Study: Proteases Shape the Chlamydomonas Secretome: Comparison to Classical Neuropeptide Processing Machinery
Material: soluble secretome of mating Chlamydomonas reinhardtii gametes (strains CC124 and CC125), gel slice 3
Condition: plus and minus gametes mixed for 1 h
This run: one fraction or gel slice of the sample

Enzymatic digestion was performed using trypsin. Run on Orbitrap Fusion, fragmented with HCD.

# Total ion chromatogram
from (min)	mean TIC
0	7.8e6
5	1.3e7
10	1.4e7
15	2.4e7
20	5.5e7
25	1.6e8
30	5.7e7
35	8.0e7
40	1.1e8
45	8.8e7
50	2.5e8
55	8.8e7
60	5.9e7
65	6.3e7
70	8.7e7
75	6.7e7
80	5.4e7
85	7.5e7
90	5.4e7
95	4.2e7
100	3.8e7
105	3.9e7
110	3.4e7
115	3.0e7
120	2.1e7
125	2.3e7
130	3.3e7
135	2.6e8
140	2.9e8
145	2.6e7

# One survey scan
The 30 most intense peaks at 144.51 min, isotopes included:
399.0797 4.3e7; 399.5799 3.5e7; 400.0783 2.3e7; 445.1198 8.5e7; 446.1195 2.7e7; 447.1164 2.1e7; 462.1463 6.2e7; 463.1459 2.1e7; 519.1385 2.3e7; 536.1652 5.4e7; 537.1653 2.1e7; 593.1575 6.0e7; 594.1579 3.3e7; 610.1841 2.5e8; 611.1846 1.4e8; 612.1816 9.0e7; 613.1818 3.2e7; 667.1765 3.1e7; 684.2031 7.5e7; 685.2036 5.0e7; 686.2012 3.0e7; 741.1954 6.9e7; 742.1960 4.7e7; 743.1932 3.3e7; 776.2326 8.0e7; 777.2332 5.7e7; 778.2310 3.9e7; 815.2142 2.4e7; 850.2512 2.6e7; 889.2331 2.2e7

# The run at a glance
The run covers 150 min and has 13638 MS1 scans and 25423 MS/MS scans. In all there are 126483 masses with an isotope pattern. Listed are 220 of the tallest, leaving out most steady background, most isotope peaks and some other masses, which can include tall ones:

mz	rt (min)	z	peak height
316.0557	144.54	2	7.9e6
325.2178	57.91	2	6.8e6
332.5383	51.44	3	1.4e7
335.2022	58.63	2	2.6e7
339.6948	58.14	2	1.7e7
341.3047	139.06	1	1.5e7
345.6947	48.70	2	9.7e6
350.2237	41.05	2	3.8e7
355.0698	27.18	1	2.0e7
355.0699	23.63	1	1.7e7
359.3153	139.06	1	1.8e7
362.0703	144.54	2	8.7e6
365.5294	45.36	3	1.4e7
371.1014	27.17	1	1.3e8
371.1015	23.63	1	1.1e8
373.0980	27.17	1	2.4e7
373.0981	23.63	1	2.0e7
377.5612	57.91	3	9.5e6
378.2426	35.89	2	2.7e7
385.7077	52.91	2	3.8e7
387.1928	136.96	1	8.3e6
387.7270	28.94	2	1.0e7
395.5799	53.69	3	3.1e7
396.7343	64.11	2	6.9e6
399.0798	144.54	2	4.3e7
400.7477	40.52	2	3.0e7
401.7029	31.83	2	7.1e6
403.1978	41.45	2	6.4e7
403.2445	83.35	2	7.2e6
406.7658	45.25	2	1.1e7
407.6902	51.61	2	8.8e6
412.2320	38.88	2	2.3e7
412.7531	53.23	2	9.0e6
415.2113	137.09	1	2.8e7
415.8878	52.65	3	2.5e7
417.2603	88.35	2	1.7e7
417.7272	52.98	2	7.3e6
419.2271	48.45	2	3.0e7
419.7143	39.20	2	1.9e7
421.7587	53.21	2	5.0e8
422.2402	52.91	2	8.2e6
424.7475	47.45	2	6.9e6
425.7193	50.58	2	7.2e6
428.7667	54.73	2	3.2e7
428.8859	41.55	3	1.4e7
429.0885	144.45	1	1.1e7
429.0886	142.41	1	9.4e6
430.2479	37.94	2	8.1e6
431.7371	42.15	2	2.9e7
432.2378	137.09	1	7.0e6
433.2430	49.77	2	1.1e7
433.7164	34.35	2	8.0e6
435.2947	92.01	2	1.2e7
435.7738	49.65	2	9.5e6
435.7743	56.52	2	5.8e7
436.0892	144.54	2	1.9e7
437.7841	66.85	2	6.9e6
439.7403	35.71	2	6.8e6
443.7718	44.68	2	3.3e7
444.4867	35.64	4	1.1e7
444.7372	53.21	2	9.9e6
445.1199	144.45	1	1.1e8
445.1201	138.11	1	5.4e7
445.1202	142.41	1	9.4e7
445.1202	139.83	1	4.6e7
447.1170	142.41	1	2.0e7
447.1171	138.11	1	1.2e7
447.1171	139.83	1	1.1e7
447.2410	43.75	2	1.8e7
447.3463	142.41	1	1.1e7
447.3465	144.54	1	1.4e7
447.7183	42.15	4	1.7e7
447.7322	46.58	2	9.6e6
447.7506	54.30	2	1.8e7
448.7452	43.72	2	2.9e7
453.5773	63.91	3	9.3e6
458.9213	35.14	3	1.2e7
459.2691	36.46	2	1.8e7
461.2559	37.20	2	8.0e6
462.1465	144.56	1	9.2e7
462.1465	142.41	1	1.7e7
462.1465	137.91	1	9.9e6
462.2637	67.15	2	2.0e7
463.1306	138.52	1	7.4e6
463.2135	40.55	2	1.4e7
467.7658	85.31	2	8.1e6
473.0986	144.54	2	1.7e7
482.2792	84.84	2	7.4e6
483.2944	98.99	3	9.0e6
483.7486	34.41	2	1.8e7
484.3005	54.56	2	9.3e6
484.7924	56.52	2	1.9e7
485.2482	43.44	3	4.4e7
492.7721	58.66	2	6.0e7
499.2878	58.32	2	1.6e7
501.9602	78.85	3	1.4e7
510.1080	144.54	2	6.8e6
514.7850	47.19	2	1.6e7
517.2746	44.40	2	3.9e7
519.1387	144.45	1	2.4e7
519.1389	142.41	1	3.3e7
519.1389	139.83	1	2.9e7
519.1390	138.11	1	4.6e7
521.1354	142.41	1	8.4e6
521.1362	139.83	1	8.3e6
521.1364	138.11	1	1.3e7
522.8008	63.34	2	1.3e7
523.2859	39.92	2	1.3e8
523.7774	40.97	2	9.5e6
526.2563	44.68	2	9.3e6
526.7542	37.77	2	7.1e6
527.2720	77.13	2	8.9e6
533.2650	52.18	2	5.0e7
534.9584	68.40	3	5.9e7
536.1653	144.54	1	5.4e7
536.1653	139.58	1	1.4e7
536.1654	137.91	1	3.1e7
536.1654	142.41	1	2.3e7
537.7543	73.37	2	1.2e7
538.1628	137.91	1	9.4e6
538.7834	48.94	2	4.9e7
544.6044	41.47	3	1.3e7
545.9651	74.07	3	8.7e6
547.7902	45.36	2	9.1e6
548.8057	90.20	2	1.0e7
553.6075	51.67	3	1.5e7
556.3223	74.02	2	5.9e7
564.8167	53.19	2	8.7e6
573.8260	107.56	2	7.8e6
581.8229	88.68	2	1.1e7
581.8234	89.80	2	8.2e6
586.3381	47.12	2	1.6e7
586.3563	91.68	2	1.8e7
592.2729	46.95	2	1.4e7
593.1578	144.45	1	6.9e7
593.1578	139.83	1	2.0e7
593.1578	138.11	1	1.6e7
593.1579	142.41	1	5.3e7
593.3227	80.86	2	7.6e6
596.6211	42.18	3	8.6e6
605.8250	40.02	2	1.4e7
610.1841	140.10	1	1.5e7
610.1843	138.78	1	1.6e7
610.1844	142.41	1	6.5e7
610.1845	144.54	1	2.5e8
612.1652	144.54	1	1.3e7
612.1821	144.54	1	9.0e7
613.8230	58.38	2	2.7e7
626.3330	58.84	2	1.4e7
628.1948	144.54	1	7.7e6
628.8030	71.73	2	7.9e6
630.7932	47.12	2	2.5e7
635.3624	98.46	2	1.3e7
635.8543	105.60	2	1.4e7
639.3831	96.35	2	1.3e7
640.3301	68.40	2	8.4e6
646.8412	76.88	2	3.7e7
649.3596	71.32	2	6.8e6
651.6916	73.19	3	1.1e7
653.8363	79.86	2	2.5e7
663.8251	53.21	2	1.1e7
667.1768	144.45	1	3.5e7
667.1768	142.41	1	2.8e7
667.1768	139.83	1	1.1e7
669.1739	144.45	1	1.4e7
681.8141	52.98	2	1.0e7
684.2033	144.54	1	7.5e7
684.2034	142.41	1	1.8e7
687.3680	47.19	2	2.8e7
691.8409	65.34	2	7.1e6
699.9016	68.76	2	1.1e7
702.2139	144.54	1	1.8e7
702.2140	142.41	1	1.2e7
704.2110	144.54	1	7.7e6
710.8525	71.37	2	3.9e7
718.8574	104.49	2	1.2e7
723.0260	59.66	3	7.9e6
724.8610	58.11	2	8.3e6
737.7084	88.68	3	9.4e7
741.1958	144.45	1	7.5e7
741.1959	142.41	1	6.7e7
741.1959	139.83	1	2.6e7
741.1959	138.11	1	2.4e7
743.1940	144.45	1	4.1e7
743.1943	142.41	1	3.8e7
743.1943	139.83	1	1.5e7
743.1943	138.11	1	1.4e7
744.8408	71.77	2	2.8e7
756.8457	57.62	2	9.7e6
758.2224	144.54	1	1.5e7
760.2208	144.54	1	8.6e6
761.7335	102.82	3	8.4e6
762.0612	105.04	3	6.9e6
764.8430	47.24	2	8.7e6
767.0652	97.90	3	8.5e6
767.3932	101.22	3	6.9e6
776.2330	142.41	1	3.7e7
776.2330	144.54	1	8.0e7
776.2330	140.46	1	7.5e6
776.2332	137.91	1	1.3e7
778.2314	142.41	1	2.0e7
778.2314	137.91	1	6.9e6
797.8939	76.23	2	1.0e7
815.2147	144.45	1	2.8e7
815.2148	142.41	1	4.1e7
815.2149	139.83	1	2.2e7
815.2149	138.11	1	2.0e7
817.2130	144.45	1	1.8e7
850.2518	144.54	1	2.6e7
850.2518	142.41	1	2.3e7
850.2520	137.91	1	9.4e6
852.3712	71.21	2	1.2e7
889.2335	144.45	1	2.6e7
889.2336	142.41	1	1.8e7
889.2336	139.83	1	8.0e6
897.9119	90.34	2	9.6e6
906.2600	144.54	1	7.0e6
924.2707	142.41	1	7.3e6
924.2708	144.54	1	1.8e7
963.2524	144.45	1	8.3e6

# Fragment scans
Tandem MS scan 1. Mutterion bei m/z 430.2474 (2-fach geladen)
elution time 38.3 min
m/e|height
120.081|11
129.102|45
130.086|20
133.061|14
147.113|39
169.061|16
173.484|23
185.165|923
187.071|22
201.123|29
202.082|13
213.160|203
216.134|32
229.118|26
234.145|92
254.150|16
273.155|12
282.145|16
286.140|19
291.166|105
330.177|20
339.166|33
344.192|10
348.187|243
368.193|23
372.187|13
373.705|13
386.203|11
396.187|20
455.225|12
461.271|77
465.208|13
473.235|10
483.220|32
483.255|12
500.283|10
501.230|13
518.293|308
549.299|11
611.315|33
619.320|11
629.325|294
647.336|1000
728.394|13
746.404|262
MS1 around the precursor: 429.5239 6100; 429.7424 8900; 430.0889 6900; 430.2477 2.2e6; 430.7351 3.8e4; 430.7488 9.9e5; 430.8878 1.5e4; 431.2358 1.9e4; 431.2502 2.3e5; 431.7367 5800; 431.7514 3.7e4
Candidate sequences: {"LVEGLGGSK": "99%"}
From: ribose-5-phosphate isomerase (CHLRE_03g187450v5, A8IRQ1)
Peak assignments:
129.102  y1-18
130.086  y1-17
147.113  y1
169.061  int. EG-18
185.165  a2
187.071  int. EG
201.123  int. VE-28
202.082  int. GGS
213.160  b2
216.134  y2-18
229.118  int. VE
234.145  y2
273.155  y3-18
286.140  int. VEG
291.166  y3
330.177  y4-18
348.187  y4
373.705  y8^2+
461.271  y5
500.283  y6-18
518.293  y6
629.325  y7-18
647.336  y7
728.394  y8-18
746.404  y8

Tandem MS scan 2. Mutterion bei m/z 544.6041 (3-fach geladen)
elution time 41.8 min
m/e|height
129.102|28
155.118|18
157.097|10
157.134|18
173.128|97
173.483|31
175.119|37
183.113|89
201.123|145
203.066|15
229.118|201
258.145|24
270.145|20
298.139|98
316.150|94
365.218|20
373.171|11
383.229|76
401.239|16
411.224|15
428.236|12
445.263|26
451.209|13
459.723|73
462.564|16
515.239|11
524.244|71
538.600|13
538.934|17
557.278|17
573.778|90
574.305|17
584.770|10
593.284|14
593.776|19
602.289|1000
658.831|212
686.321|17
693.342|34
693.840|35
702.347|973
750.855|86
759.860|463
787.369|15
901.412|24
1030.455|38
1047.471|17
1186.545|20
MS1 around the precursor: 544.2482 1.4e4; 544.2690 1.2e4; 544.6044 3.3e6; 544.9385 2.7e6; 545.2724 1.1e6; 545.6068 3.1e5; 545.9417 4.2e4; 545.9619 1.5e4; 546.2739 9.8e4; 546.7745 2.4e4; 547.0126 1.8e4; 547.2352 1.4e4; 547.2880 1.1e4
Candidate sequences: {"LDSIGVENTEENRR": "99%"}
From: Fructose-bisphosphate aldolase 1, chloroplastic (ALDCHL, Q42690)
Peak assignments:
129.102  int. GV-28
157.097  int. GV
175.119  y1
201.123  a2
203.066  int. DS
229.118  b2
258.145  int. SIG
298.139  b3-18
316.150  b3
373.171  int. DSIG
411.224  b4-18
428.236  y3-17
445.263  y3
451.209  y7-17^2+
459.723  y7^2+
515.239  y8-18^2+
524.244  y8^2+
538.600  prec-18^3+
538.934  prec-17^3+
557.278  y4-17
573.778  y9^2+
574.305  y4
593.284  y10-18^2+
593.776  y10-17^2+
602.289  y10^2+
658.831  y11^2+
686.321  y5-17
693.342  y12-18^2+
693.840  y12-17^2+
702.347  y12^2+
750.855  y13-18^2+
759.860  y13^2+
787.369  y6-17
901.412  y7-17
1030.455  y8-17
1047.471  y8
1186.545  y10-17

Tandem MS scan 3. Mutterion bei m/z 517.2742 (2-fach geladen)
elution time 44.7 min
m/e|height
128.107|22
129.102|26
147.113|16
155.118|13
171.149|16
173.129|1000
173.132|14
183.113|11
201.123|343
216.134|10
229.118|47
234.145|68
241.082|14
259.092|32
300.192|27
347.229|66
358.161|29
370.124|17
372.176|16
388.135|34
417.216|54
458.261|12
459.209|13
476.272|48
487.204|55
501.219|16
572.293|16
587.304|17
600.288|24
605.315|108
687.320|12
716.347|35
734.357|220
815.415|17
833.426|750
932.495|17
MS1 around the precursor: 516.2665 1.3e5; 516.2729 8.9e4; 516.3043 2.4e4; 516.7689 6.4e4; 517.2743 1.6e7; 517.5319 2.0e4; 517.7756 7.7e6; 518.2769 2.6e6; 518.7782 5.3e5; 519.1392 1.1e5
Candidate sequences: {"TVVEEELSK": "99%"}
From: 14-3-3-like protein (P52908)
Peak assignments:
129.102  y1-18
147.113  y1
173.129  a2
183.113  b2-18
201.123  b2
216.134  y2-18
229.118  int. VE
234.145  y2
241.082  int. EE-18
259.092  int. EE
300.192  b3
347.229  y3
358.161  int. VEE
370.124  int. EEE-18
372.176  int. EEL
388.135  int. EEE
417.216  y7^2+
458.261  y4-18
459.209  int. EELS
476.272  y4
487.204  int. VEEE
501.219  int. EEEL
587.304  y5-18
605.315  y5
687.320  b6
716.347  y6-18
734.357  y6
815.415  y7-18
833.426  y7
932.495  y8

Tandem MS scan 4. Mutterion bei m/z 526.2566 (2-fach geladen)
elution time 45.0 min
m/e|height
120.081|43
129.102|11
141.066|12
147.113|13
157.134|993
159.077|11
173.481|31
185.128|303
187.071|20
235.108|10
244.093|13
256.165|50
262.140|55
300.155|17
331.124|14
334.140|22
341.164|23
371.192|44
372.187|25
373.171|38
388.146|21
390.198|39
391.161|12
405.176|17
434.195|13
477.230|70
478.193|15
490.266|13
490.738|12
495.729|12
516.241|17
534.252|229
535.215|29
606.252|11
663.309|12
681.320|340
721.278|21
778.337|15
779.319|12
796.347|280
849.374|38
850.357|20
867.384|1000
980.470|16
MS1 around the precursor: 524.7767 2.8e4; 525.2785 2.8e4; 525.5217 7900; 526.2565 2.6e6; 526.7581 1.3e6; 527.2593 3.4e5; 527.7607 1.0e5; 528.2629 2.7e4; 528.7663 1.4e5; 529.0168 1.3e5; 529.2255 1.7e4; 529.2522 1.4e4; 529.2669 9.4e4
Candidate sequences: {"AIADFGSQDK": "99%"}
From: Oxygen-evolving enhancer protein 2, chloroplastic (PSBP, P11471)
Peak assignments:
120.081  Imm-F
129.102  y1-18
147.113  y1
157.134  a2
159.077  int. AD-28
185.128  b2
187.071  int. AD
244.093  int. QD
256.165  b3
262.140  y2
300.155  int. IAD
331.124  int. SQD
334.140  int. ADF
341.164  y6^2+
371.192  b4
372.187  y3-18
373.171  y3-17
388.146  int. GSQD
390.198  y3
391.161  int. ADFG
434.195  y8^2+
477.230  y4
490.738  y9^2+
516.241  y5-18
534.252  y5
663.309  y6-18
681.320  y6
778.337  y7-18
779.319  y7-17
796.347  y7
849.374  y8-18
850.357  y8-17
867.384  y8
980.470  y9

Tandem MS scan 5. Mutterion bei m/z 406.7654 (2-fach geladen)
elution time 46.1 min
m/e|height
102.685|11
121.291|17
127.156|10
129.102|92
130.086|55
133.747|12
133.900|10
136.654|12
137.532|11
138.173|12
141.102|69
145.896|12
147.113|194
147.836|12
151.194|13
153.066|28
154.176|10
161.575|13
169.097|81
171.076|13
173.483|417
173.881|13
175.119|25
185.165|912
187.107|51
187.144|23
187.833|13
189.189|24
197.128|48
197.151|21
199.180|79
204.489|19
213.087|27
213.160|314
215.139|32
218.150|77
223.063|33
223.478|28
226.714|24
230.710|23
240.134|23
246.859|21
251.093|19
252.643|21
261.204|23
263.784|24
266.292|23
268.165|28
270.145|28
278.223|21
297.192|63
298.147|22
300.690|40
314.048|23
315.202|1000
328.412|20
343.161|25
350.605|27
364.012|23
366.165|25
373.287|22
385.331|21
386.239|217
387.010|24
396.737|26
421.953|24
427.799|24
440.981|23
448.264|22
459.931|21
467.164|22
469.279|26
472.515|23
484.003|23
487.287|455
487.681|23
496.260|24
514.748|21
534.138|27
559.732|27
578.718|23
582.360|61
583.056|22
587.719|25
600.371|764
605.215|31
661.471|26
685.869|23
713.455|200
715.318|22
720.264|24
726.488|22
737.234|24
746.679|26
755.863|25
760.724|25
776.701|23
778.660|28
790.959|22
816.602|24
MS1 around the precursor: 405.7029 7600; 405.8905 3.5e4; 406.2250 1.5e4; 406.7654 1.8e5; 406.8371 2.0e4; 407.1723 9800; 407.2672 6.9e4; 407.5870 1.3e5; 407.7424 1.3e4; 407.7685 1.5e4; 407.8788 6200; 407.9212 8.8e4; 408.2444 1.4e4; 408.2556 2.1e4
Candidate sequences: {"VLITAPAK": "99%"}
From: Glyceraldehyde-3-phosphate dehydrogenase A, chloroplastic (GAPA, P50362)
Peak assignments:
129.102  y1-18
130.086  y1-17
141.102  int. AP-28
147.113  y1
169.097  int. AP
185.165  a2
187.144  int. IT-28
197.128  int. IT-18
213.160  b2
215.139  int. IT
218.150  y2
240.134  int. APA
270.145  int. TAP
297.192  y3-18
300.690  y6^2+
315.202  y3
386.239  y4
469.279  y5-18
487.287  y5
582.360  y6-18
600.371  y6
713.455  y7

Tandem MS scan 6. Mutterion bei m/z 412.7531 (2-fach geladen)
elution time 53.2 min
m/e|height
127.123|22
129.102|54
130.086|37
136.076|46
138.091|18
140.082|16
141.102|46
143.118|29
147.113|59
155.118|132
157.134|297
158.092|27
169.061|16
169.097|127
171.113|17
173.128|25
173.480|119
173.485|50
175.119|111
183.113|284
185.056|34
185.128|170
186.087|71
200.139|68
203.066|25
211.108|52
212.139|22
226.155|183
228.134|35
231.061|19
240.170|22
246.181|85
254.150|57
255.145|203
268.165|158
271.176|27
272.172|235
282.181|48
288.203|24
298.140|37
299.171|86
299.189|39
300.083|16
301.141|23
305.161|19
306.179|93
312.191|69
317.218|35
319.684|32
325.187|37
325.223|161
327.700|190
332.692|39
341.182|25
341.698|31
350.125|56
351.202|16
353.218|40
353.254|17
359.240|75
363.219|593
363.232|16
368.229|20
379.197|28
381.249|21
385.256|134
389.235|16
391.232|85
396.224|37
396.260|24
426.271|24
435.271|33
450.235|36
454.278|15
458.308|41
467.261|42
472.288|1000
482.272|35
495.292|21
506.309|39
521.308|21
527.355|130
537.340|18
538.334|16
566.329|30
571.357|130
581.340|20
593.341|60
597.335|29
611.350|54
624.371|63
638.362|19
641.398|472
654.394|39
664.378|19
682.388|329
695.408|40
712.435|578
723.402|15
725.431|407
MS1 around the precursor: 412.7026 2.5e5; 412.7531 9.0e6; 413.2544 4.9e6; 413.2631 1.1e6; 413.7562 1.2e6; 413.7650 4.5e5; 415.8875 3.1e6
Candidate sequences: {"AITPGPIR": "85%"}
From: Uncharacterized protein (CHLRE_18g748397v5, A0A2K3CNG5)
Peak assignments:
157.134  a2
158.092  y1-17
175.119  y1
185.128  b2
268.165  b3-18
271.176  y2-17
288.203  y2
368.229  y3-17
385.256  y3

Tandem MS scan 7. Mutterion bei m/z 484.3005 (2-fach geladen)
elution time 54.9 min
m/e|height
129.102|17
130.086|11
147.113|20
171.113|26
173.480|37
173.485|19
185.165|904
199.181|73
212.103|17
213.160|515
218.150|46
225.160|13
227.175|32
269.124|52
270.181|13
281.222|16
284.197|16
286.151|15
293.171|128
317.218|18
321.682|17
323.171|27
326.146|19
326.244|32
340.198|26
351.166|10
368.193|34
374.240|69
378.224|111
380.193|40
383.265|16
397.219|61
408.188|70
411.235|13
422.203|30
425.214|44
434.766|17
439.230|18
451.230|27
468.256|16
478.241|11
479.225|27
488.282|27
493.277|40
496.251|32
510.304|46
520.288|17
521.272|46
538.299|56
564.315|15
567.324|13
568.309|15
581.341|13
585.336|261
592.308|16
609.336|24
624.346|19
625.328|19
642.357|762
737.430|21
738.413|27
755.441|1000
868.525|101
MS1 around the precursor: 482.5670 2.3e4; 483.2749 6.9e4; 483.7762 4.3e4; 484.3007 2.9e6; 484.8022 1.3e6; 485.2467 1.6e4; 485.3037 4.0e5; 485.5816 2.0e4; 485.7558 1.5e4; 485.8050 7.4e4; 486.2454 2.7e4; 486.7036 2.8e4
Candidate sequences: {"VLLGPNGVAK": "99%"}
From: malate dehydrogenase (MDH2, P93106)
Peak assignments:
129.102  y1-18
130.086  y1-17
147.113  y1
171.113  int. LG
185.165  a2
199.181  int. LL-28
212.103  int. PN
213.160  b2
218.150  y2
227.175  int. LL
269.124  int. GPN
284.197  int. LLG
293.171  y6^2+
317.218  y3
321.682  y7^2+
326.146  int. GPNG
326.244  b3
368.193  int. PNGV
374.240  y4
378.224  y8^2+
383.265  b4
434.766  y9^2+
439.230  int. PNGVA
488.282  y5
568.309  y6-17
585.336  y6
625.328  y7-17
642.357  y7
738.413  y8-17
755.441  y8
868.525  y9

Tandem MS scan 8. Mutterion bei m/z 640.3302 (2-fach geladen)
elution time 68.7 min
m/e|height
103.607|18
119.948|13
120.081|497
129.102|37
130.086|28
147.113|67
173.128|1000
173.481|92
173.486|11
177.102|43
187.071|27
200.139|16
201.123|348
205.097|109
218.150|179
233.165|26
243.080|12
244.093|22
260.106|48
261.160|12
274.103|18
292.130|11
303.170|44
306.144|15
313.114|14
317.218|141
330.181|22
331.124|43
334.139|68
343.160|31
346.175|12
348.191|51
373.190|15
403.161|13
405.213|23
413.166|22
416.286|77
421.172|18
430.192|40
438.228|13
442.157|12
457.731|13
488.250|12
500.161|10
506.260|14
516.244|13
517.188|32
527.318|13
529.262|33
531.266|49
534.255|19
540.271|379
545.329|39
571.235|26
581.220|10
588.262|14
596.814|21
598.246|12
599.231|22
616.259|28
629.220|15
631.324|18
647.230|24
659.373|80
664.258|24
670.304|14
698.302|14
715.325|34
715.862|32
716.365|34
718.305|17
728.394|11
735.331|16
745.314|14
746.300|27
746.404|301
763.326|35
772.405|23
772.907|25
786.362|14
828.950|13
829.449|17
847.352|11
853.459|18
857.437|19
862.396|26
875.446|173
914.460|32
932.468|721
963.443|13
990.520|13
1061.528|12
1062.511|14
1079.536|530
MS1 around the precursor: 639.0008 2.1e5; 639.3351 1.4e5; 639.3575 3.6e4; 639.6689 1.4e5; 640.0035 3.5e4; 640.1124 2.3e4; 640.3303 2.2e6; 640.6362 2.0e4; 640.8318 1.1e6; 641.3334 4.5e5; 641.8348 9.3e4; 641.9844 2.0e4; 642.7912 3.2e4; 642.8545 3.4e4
Candidate sequences: {"SLFGESNEVVAK": "99%"}
From: Chloroplast triosephosphate isomerase (TIM, Q5S7Y5)
Peak assignments:
120.081  Imm-F
129.102  y1-18
130.086  y1-17
147.113  y1
173.128  a2
177.102  int. FG-28
187.071  int. GE
200.139  y2-18
201.123  b2
205.097  int. FG
218.150  y2
233.165  int. LF-28
244.093  int. NE
261.160  int. LF
274.103  int. GES
313.114  int. ESN-18
317.218  y3
330.181  b3-18
331.124  int. ESN
334.139  int. FGE
343.160  int. NEV
348.191  b3
405.213  b4
416.286  y4
421.172  int. FGES
430.192  int. SNEV
438.228  y8^2+
457.731  y9-18^2+
506.260  a5
516.244  b5-18
527.318  y5-18
531.266  y10-18^2+
534.255  b5
540.271  y10^2+
545.329  y5
596.814  y11^2+
631.324  prec-18^2+
659.373  y6
718.305  b7-17
728.394  y7-18
735.331  b7
746.404  y7
847.352  b8-17
857.437  y8-18
875.446  y8
914.460  y9-18
932.468  y9
963.443  b9
1061.528  y10-18
1062.511  b10
1079.536  y10

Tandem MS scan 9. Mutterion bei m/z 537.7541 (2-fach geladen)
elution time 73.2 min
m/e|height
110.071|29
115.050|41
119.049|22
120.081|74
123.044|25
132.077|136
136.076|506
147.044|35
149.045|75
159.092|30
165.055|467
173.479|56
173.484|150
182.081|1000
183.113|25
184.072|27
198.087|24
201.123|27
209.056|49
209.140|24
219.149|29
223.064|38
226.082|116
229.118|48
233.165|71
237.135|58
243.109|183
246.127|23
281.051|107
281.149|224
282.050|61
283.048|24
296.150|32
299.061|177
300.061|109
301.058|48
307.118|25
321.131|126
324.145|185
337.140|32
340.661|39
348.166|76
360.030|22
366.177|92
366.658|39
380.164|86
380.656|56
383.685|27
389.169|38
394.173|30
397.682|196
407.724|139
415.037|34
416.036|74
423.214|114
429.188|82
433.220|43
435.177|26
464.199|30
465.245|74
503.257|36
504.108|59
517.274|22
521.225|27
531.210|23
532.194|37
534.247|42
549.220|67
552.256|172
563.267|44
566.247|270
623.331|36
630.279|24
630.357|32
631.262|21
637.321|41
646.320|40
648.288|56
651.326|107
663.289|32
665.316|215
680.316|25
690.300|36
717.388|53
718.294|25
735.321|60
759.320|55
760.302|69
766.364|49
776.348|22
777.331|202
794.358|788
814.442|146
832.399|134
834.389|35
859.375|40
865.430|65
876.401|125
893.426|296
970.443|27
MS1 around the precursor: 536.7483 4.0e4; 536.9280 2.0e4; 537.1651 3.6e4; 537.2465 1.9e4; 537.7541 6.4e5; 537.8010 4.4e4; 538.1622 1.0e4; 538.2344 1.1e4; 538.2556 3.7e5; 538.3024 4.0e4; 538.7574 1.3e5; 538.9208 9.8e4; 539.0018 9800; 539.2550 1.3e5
Candidate sequences: {"NQWHVEVY": "99%"}
From: Ferredoxin--NADP reductase, chloroplastic (PETH, P53991)
Peak assignments:
110.071  Imm-H
136.076  Imm-Y
159.092  Imm-W
182.081  y1
201.123  int. VE-28
209.140  int. HV-28
226.082  b2-17
229.118  int. VE
237.135  int. HV
243.109  b2
281.149  y2
296.150  int. WH-28
324.145  int. WH
348.166  int. HVE-18
366.177  int. HVE
389.169  b6-17^2+
397.682  b6^2+
423.214  int. WHV
429.188  b3
465.245  int. HVEV
549.220  b4-17
552.256  int. WHVE
566.247  b4
637.321  a5
646.320  y5
648.288  b5-17
665.316  b5
766.364  a6
776.348  b6-18
777.331  b6-17
794.358  b6
832.399  y6
865.430  a7
876.401  b7-17
893.426  b7

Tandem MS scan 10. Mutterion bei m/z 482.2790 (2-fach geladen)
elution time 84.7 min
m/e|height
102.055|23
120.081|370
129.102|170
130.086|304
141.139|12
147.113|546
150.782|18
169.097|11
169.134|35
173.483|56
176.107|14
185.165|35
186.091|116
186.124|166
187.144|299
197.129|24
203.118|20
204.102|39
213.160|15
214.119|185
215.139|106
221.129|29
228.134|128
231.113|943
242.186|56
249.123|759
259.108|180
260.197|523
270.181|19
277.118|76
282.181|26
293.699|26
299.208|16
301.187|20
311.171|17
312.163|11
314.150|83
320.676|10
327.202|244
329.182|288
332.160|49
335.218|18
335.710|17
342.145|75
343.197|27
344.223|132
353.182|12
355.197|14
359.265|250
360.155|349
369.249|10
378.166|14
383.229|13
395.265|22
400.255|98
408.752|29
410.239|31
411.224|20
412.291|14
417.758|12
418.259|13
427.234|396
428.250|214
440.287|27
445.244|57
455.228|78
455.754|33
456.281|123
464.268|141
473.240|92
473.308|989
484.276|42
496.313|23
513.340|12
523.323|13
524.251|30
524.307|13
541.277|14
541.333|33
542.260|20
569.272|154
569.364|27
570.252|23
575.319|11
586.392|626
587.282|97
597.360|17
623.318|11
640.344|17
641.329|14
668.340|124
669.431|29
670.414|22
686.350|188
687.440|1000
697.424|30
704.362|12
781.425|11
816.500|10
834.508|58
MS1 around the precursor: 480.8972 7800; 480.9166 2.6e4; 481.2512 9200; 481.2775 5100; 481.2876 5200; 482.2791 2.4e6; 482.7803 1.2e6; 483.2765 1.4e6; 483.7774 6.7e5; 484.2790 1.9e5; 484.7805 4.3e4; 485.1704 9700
Candidate sequences: {"EFTLNVIK": "99%"}
From: Soluble inorganic pyrophosphatase 1, chloroplastic (ppa1, Q93Y52)
Peak assignments:
102.055  a1
120.081  Imm-F
129.102  y1-18
130.086  y1-17
147.113  y1
185.165  int. VI-28
186.124  int. NV-28
187.144  int. TL-28
197.129  int. TL-18
213.160  int. VI
214.119  int. NV
215.139  int. TL
228.134  int. LN
242.186  y2-18
249.123  a2
259.108  b2-18
260.197  y2
277.118  b2
293.699  y5^2+
311.171  int. TLN-18
327.202  int. LNV
329.182  int. TLN
335.218  y6-18^2+
335.710  y6-17^2+
344.223  y6^2+
359.265  y3
360.155  b3-18
378.166  b3
408.752  y7-18^2+
417.758  y7^2+
418.259  y7^2+ M+1
428.250  int. TLNV
440.287  int. LNVI
456.281  y4-17
473.240  b4-18
473.308  y4
569.364  y5-17
586.392  y5
587.282  b5-18
669.431  y6-18
670.414  y6-17
686.350  b6-18
687.440  y6
704.362  b6
816.500  y7-18
834.508  y7

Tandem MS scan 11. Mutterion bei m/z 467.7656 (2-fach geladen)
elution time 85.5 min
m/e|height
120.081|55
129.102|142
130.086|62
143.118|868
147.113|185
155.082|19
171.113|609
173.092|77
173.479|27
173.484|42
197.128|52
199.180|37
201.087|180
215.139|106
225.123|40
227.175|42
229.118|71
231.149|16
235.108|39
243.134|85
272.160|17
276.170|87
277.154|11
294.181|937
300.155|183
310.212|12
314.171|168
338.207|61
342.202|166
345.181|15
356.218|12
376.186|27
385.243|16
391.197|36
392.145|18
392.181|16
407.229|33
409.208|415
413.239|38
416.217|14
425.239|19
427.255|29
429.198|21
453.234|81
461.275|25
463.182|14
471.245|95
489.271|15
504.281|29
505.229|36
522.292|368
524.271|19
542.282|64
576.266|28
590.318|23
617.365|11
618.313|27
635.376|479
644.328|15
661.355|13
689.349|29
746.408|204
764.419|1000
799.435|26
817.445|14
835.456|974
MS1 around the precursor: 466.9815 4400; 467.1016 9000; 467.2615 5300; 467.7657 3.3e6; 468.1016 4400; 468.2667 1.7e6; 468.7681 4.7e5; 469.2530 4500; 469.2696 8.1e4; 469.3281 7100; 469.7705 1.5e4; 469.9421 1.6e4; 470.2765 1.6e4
Candidate sequences: {"VAELLDFK": "99%"}
From: Phosphoribulokinase, chloroplastic (PRKA, P19824)
Peak assignments:
120.081  Imm-F
129.102  y1-18
130.086  y1-17
143.118  a2
147.113  y1
171.113  b2
173.092  int. AE-28
199.180  int. LL-28
201.087  int. AE
215.139  int. EL-28
225.123  int. EL-18
227.175  int. LL
229.118  int. LD
243.134  int. EL
272.160  a3
276.170  y2-18
277.154  y2-17
294.181  y2
300.155  b3
314.171  int. AEL
338.207  int. ELL-18
342.202  int. LLD
356.218  int. ELL
376.186  int. LDF
385.243  a4
391.197  y3-18
392.181  y3-17
409.208  y3
413.239  b4
427.255  int. AELL
471.245  int. ELLD
489.271  int. LLDF
504.281  y4-18
522.292  y4
617.365  y5-18
635.376  y5
746.408  y6-18
764.419  y6
817.445  y7-18
835.456  y7

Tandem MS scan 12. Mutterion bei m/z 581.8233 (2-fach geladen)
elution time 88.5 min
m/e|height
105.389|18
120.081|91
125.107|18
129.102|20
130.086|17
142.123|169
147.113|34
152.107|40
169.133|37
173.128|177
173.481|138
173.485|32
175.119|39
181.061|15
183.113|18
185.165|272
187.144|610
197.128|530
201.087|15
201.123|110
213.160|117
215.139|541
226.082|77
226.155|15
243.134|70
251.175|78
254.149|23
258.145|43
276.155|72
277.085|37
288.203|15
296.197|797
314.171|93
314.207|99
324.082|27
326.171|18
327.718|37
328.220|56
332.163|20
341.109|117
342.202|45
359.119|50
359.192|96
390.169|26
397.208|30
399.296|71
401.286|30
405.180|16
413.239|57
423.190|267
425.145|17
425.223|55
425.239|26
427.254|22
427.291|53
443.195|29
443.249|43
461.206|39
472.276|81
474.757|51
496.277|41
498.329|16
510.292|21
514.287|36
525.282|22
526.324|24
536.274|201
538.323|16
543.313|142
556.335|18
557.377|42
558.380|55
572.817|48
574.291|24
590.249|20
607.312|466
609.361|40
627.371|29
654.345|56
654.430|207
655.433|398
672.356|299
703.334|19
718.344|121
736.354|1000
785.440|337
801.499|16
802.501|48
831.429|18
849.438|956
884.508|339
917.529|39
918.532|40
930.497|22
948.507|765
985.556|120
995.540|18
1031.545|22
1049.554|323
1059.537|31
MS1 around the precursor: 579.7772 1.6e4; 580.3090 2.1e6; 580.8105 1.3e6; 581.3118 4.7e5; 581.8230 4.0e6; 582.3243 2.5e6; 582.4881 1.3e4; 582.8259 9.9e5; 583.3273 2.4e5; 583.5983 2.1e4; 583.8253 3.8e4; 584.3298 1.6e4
Candidate sequences: {"ITVIEALM(+15.99)EK": "99%"}
From: Phosphoglycerate kinase, chloroplastic (P41758)
Peak assignments:
129.102  y1-18
130.086  y1-17
147.113  y1
173.128  int. TV-28
183.113  int. TV-18
185.165  int. VI-28
187.144  a2
197.128  b2-18
201.087  int. EA
201.123  int. TV
213.160  int. VI
215.139  b2
243.134  int. IE
258.145  y2-18
276.155  y2
277.085  int. M(+15.99)E
296.197  b3-18
314.171  int. IEA
314.207  b3
332.163  int. ALM(+15.99)
342.202  int. VIE
359.192  y3-64
390.169  int. LM(+15.99)E
399.296  a4
405.180  y3-18
413.239  int. VIEA
423.190  y3
425.223  y7^2+
427.254  int. IEAL
427.291  b4
443.249  int. TVIE
461.206  int. EALM(+15.99)
472.276  y4-64
474.757  y8^2+
525.282  y9^2+
536.274  y4
538.323  b5-18
543.313  y5-64
556.335  b5
572.817  prec-18^2+
607.312  y5
609.361  b6-18
627.371  b6
672.356  y6-64
718.344  y6-18
736.354  y6
785.440  y7-64
831.429  y7-18
849.438  y7
884.508  y8-64
930.497  y8-18
948.507  y8
985.556  y9-64
1031.545  y9-18
1049.554  y9
Likely interfering peptide: ENDFPGVILR [z=2] - y1 175.119, y2 288.203, b3 359.119, y3 401.286, y5 557.377, y6 654.430, y7 801.499

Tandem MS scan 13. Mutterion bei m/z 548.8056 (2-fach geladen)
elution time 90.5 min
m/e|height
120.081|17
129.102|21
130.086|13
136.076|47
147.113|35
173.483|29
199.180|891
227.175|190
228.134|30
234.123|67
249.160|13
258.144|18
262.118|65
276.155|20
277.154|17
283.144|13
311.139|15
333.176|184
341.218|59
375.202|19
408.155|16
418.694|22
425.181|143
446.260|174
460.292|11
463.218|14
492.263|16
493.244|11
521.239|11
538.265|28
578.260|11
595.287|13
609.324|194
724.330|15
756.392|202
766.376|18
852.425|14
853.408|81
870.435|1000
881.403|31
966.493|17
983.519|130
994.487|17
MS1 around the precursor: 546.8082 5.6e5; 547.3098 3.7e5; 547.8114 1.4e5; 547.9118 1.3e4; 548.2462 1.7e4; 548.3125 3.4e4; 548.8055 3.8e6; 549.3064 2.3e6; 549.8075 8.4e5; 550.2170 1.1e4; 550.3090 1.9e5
Candidate sequences: {"LINFYLGEK": "99%"}
From: Sedoheptulose-1,7-bisphosphatase, chloroplastic (CSBP, P46284)
Peak assignments:
120.081  Imm-F
129.102  y1-18
130.086  y1-17
136.076  Imm-Y
147.113  y1
199.180  a2
227.175  b2
228.134  int. IN
234.123  int. NF-28
249.160  int. YL-28
258.144  y2-18
262.118  int. NF
276.155  y2
277.154  int. YL
283.144  int. FY-28
311.139  int. FY
333.176  y3
341.218  b3
375.202  int. INF
425.181  int. NFY
446.260  y4
463.218  int. YLGE
492.263  y8^2+
538.265  int. INFY
609.324  y5
756.392  y6
852.425  y7-18
853.408  y7-17
870.435  y7
966.493  y8-17
983.519  y8

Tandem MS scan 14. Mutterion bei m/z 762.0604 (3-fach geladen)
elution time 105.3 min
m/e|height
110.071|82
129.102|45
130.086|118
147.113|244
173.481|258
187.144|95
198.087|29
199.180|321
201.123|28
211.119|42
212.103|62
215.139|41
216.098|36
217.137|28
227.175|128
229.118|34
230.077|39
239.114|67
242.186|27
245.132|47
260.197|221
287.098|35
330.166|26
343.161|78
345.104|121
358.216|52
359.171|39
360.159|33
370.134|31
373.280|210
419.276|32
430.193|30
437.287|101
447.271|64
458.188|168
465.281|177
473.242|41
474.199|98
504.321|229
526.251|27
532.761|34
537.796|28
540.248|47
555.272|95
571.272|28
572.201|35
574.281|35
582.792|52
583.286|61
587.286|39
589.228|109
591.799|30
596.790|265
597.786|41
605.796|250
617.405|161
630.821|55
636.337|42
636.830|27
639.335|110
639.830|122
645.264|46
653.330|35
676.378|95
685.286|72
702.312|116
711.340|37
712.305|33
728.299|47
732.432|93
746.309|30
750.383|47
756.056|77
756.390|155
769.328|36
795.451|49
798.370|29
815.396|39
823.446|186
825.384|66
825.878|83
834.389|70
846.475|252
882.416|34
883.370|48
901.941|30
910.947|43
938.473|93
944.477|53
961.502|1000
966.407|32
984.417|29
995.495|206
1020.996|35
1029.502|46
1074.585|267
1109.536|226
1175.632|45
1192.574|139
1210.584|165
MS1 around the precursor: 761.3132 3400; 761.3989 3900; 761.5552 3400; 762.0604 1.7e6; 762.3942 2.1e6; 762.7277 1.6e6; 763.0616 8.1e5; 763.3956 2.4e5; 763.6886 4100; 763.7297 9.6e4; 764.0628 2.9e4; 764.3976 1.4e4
Candidate sequences: {"IITHPNFN(+0.98)GNTLDNDIMLIK": "99%"}
From: Trypsin (P00761, Sus scrofa), a common contaminant
Peak assignments:
110.071  Imm-H
129.102  y1-18
130.086  y1-17
147.113  y1
187.144  y3^2+
198.087  int. NT-18
199.180  a2
201.123  int. LD-28
211.119  int. TH-28
212.103  int. PN
215.139  int. IT
216.098  int. NT
217.137  int. IM-28
227.175  b2
229.118  int. LD
230.077  int. DN
239.114  int. TH
242.186  y2-18
245.132  int. IM
260.197  y2
287.098  int. N(+0.98)GN
330.166  int. TLD
343.161  int. LDN
345.104  int. DND
358.216  int. IML
359.171  int. PNF
360.159  int. DIM
373.280  y3
437.287  a4
447.271  b4-18
458.188  int. LDND
465.281  b4
473.242  int. DIML
474.199  int. PNFN(+0.98)
504.321  y4
537.796  y9^2+
555.272  b10^2+
596.790  b11-18^2+
605.796  b11^2+
617.405  y5
636.337  y11-18^2+
636.830  y11-17^2+
645.264  int. PNFN(+0.98)GN
653.330  b12-18^2+
676.378  b6
711.340  b13-17^2+
732.432  y6
756.056  prec-18^3+
756.390  prec-17^3+
795.451  a7
823.446  b7
825.384  b15-18^2+
825.878  b15-17^2+
834.389  b15^2+
846.475  y7
882.416  b16-17^2+
901.941  y16-17^2+
938.473  b8
944.477  y8-17
961.502  y8
995.495  b9
1020.996  y18-17^2+
1029.502  y18^2+
1074.585  y9
1109.536  b10
1175.632  y10
1192.574  b11-18
1210.584  b11

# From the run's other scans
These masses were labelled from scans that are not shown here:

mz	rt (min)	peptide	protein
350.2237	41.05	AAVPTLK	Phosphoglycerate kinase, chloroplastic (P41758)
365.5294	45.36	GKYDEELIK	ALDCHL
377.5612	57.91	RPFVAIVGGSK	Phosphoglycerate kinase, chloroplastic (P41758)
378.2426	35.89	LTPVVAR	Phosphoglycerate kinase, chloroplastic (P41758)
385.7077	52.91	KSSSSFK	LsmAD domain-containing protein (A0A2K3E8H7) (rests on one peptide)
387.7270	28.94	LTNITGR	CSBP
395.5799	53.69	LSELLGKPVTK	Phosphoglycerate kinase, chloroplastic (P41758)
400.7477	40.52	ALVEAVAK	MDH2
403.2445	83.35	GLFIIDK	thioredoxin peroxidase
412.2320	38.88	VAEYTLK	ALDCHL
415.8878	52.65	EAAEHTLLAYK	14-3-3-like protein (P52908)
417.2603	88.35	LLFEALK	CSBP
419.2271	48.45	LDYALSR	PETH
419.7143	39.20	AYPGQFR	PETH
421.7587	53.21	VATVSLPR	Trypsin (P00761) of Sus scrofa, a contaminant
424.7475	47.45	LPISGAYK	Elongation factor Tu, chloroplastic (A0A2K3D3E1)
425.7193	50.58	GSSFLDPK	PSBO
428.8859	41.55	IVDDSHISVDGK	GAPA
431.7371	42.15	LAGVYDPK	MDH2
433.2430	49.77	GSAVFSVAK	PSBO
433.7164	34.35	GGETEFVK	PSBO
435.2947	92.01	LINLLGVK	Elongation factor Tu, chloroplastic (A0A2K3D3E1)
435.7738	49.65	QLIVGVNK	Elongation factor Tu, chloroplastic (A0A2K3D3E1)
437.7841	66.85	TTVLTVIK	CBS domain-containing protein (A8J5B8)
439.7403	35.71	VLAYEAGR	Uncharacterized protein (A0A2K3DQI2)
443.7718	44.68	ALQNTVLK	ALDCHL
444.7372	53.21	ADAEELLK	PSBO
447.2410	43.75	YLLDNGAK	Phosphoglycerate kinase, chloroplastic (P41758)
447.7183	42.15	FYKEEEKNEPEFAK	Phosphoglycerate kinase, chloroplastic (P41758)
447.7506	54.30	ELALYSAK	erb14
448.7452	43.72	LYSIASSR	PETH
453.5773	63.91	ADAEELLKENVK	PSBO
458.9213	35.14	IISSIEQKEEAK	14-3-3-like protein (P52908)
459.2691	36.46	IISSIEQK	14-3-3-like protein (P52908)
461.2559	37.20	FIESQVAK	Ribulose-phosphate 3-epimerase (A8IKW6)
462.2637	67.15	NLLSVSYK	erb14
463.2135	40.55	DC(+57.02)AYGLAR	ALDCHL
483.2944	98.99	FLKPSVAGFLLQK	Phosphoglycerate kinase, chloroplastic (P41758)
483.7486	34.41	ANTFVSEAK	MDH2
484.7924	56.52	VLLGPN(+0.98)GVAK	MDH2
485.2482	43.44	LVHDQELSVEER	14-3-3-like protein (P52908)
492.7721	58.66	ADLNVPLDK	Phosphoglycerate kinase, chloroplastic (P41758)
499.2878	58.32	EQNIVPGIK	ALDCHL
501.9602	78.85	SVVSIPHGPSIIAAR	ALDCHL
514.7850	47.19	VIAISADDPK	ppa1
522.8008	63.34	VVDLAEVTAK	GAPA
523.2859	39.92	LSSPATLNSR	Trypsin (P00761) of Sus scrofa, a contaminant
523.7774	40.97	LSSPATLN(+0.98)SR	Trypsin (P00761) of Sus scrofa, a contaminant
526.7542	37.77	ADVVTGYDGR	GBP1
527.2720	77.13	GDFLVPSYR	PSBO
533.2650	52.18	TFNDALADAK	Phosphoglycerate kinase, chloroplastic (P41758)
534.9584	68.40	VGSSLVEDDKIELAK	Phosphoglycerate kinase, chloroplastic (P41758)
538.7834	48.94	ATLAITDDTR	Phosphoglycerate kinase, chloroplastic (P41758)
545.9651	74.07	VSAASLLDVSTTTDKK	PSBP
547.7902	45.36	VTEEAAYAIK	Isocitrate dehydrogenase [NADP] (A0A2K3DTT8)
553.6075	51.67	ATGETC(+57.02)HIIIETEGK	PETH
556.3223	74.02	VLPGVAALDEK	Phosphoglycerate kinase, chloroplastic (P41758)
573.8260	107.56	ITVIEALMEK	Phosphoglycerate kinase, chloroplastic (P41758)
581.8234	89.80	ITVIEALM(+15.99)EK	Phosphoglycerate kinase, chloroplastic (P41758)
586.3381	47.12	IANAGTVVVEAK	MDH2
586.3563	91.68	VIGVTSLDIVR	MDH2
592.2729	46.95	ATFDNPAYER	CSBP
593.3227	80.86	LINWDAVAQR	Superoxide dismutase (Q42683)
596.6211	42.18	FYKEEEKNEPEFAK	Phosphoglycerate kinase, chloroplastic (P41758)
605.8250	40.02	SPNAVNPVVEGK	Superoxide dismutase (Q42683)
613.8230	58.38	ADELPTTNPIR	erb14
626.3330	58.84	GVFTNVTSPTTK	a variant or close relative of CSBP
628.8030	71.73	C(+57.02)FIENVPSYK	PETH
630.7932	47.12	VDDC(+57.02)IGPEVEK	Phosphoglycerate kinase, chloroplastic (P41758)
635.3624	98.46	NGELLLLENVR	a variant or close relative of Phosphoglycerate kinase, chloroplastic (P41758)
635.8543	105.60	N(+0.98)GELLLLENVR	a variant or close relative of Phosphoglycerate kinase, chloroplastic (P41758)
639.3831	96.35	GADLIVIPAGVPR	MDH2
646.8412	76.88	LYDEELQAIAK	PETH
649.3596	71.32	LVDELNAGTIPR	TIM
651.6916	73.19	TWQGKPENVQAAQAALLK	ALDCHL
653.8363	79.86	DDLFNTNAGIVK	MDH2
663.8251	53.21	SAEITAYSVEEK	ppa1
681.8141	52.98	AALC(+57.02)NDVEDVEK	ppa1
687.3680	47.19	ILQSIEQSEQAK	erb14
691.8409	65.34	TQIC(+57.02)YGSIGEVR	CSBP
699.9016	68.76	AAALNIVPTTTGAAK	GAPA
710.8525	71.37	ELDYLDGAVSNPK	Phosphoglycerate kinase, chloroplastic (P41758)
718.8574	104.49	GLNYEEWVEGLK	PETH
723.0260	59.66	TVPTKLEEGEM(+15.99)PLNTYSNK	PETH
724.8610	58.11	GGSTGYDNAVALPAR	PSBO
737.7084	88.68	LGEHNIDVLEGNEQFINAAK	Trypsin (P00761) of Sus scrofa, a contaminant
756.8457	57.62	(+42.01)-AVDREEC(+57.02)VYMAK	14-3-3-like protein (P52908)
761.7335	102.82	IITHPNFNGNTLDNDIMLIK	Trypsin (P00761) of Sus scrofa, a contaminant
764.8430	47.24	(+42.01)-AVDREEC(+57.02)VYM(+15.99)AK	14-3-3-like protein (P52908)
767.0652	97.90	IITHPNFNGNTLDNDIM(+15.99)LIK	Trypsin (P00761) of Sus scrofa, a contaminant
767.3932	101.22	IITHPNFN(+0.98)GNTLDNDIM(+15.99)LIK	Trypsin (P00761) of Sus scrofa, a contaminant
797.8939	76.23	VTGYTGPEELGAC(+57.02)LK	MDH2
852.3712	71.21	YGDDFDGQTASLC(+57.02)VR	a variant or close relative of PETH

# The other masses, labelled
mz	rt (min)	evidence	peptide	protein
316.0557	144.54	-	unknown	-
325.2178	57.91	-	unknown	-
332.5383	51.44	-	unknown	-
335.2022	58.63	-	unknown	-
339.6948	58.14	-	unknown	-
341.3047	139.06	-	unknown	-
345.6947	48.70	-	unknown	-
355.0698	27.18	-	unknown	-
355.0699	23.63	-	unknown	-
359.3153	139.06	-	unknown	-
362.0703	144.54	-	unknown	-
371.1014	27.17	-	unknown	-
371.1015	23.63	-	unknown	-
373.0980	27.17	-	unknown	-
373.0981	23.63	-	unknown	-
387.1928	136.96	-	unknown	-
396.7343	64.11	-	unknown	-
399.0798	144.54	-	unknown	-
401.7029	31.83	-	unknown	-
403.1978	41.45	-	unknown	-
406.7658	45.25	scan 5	VLITAPAK	GAPA
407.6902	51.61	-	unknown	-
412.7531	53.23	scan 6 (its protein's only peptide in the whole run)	AITPGPIR	Uncharacterized protein (A0A2K3CNG5) (rests on one peptide)
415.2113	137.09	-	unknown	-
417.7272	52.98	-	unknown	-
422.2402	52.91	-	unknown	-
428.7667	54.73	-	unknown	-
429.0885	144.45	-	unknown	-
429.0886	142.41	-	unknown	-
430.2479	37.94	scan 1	LVEGLGGSK	ribose-5-phosphate isomerase (A8IRQ1)
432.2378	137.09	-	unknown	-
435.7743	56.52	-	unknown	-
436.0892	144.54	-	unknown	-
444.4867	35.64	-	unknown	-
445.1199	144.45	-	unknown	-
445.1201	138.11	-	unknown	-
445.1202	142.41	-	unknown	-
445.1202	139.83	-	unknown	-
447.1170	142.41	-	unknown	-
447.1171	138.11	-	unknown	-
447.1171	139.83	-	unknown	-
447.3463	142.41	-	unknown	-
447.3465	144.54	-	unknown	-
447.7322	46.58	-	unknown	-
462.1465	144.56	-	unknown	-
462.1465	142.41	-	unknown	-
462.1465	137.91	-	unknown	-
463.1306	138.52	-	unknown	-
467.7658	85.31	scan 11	VAELLDFK	PRKA
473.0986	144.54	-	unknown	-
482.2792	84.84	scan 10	EFTLNVIK	ppa1
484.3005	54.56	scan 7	VLLGPNGVAK	MDH2
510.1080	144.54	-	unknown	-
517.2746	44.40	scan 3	TVVEEELSK	14-3-3-like protein (P52908)
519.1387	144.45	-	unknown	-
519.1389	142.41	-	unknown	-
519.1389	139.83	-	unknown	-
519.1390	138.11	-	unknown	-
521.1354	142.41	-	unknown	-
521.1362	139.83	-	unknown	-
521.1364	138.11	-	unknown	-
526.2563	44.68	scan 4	AIADFGSQDK	PSBP
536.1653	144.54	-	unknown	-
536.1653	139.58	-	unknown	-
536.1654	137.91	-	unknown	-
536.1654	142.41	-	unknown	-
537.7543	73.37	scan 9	NQWHVEVY	PETH
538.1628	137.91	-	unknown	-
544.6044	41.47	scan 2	LDSIGVENTEENRR	ALDCHL
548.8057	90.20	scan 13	LINFYLGEK	CSBP
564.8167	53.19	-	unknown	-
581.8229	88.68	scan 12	ITVIEALM(+15.99)EK	Phosphoglycerate kinase, chloroplastic (P41758)
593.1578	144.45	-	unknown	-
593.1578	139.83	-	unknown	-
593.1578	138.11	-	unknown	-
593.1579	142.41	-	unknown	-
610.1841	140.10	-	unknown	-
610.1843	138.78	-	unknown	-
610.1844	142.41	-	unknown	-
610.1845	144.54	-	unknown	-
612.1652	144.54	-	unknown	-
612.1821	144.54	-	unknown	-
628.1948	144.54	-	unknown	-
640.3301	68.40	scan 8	SLFGESNEVVAK	TIM
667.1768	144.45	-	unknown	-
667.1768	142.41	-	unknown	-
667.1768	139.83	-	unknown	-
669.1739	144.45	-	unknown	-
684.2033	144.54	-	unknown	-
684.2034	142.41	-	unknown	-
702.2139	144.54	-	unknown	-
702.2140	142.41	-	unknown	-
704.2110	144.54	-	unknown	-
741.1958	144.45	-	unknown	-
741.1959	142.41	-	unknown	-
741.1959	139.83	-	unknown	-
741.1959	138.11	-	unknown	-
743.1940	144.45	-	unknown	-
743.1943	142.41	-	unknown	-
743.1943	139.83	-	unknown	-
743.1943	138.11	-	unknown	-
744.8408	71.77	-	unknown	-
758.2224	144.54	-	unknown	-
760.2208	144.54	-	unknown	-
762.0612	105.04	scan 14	IITHPNFN(+0.98)GNTLDNDIMLIK	Trypsin (P00761) of Sus scrofa, a contaminant
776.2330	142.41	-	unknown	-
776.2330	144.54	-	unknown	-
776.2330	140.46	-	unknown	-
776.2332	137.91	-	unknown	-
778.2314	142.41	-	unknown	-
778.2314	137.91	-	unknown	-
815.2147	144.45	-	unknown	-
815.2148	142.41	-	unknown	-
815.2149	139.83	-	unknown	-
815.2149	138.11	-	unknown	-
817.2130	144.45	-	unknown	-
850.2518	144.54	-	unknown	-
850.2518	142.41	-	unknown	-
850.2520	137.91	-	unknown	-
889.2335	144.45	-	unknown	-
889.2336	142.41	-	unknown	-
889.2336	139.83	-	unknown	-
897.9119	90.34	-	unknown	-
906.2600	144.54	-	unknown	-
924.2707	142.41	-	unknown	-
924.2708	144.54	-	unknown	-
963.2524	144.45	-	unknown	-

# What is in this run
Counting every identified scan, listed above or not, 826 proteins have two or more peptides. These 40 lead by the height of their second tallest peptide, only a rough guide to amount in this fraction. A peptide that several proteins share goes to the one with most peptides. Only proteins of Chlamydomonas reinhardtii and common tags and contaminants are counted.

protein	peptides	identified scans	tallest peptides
Trypsin (P00761, Sus scrofa), a common contaminant	15	102	5.0e8 1.3e8 9.4e7
Phosphoglycerate kinase, chloroplastic (P41758)	44	316	6.0e7 5.9e7 5.9e7
14-3-3-like protein (P52908)	20	211	4.4e7 3.9e7 3.3e7
Ferredoxin--NADP reductase, chloroplastic (PETH, P53991)	29	185	3.7e7 3.0e7 2.9e7
malate dehydrogenase (MDH2, P93106)	25	128	3.0e7 2.9e7 2.5e7
14-3-3-like protein (erb14, Q7X7A7)	21	215	2.8e7 2.7e7 2.0e7
Fructose-bisphosphate aldolase 1, chloroplastic (ALDCHL, Q42690)	28	154	3.3e7 2.3e7 1.6e7
Sedoheptulose-1,7-bisphosphatase, chloroplastic (CSBP, P46284)	20	143	1.7e7 1.4e7 1.4e7
Glyceraldehyde-3-phosphate dehydrogenase A, chloroplastic (GAPA, P50362)	26	108	1.4e7 1.3e7 1.1e7
Soluble inorganic pyrophosphatase 1, chloroplastic (ppa1, Q93Y52)	12	58	1.6e7 1.1e7 1.0e7
Oxygen-evolving enhancer protein 1, chloroplastic (PSBO, P12853)	23	97	1.1e7 9.9e6 9.3e6
Elongation factor Tu, chloroplastic (CHLRE_12g498600v5, A0A2K3D3E1)	39	146	1.2e7 9.5e6 6.9e6
Oxygen-evolving enhancer protein 2, chloroplastic (PSBP, P11471)	19	80	9.3e6 8.7e6 3.8e6
Superoxide dismutase (Q42683)	10	66	1.4e7 7.6e6 5.5e6
Chloroplast triosephosphate isomerase (TIM, Q5S7Y5)	14	52	8.4e6 6.8e6 3.6e6
CBS domain-containing protein (CHLRE_12g528000v5, A8J5B8)	20	84	6.9e6 6.7e6 4.6e6
Gbp1p (GBP1, Q39568)	14	60	7.1e6 6.6e6 6.0e6
Peroxiredoxin (thioredoxin peroxidase, Q9FE86)	12	67	7.2e6 6.4e6 5.5e6
ribose-5-phosphate isomerase (CHLRE_03g187450v5, A8IRQ1)	15	72	8.1e6 6.0e6 5.9e6
Uncharacterized protein (CHLRE_06g294950v5, A0A2K3DQI2)	11	39	6.8e6 5.9e6 5.5e6
Tubulin alpha-1 chain (TUBA1, P09204)	26	97	5.7e6 4.7e6 3.6e6
Histone H2B.3 (P54346)	12	36	5.5e6 4.4e6 1.7e6
Keratin, type I cytoskeletal 10 (KRT10, P13645, Homo sapiens), a common contaminant	28	63	4.9e6 4.3e6 2.0e6
Superoxide dismutase [Mn], mitochondrial (SODA, Q42684)	8	31	4.6e6 4.0e6 1.8e6
Actin (P53498)	19	81	4.5e6 3.7e6 3.3e6
Keratin, type II cytoskeletal 1 (KRT1, P04264, Homo sapiens), a common contaminant	30	90	6.7e6 3.6e6 3.2e6
GTP-binding nuclear protein (CHLRE_03g191050v5, A8IRX5)	15	51	1.1e7 3.6e6 3.5e6
Elongation factor Tu, chloroplastic (CHLRE_12g516200v5, A8JHX9)	27	84	1.2e7 3.5e6 2.8e6
3-isopropylmalate dehydrogenase (CHLRE_07g325400v5, A8I7N8)	17	56	3.2e6 3.1e6 3.1e6
Ribulose-phosphate 3-epimerase (CHLRE_12g511900v5, A8IKW6)	9	48	8.0e6 3.0e6 1.9e6
Tubulin beta-1/beta-2 chain (TUBB1, P04690)	28	160	3.8e6 2.8e6 2.7e6
Aspartate aminotransferase (CHLRE_02g097900v5, A8I263)	29	99	2.9e6 2.7e6 2.4e6
Phosphomannomutase (CHLRE_14g626900v5, A0A2K3CYC9)	18	40	2.7e6 2.6e6 1.9e6
Malonyl-CoA:ACP transacylase (MAT) domain-containing protein (CHLRE_14g621650v5, A0A2K3CY26)	17	70	3.1e6 2.5e6 2.5e6
3-oxoacyl-[acyl-carrier-protein] synthase (CHLRE_11g467723v5, A0A2K3D7U3)	15	47	3.3e6 2.5e6 1.7e6
S-adenosylmethionine synthase (METM, A8HYU5)	21	74	2.5e6 2.4e6 2.1e6
RanBD1 domain-containing protein (CHLRE_09g394450v5, A0A2K3DD98)	10	35	3.3e6 2.4e6 1.8e6
Isocitrate dehydrogenase [NADP] (CHLRE_04g214500v5, A0A2K3DTT8)	29	88	9.1e6 2.3e6 1.5e6
isocitrate lyase (CHLRE_06g282800v5, A8J244)	22	87	4.4e6 2.3e6 2.3e6
Keratin, type I cytoskeletal 9 (KRT9, P35527, Homo sapiens), a common contaminant	21	60	2.7e6 2.3e6 1.7e6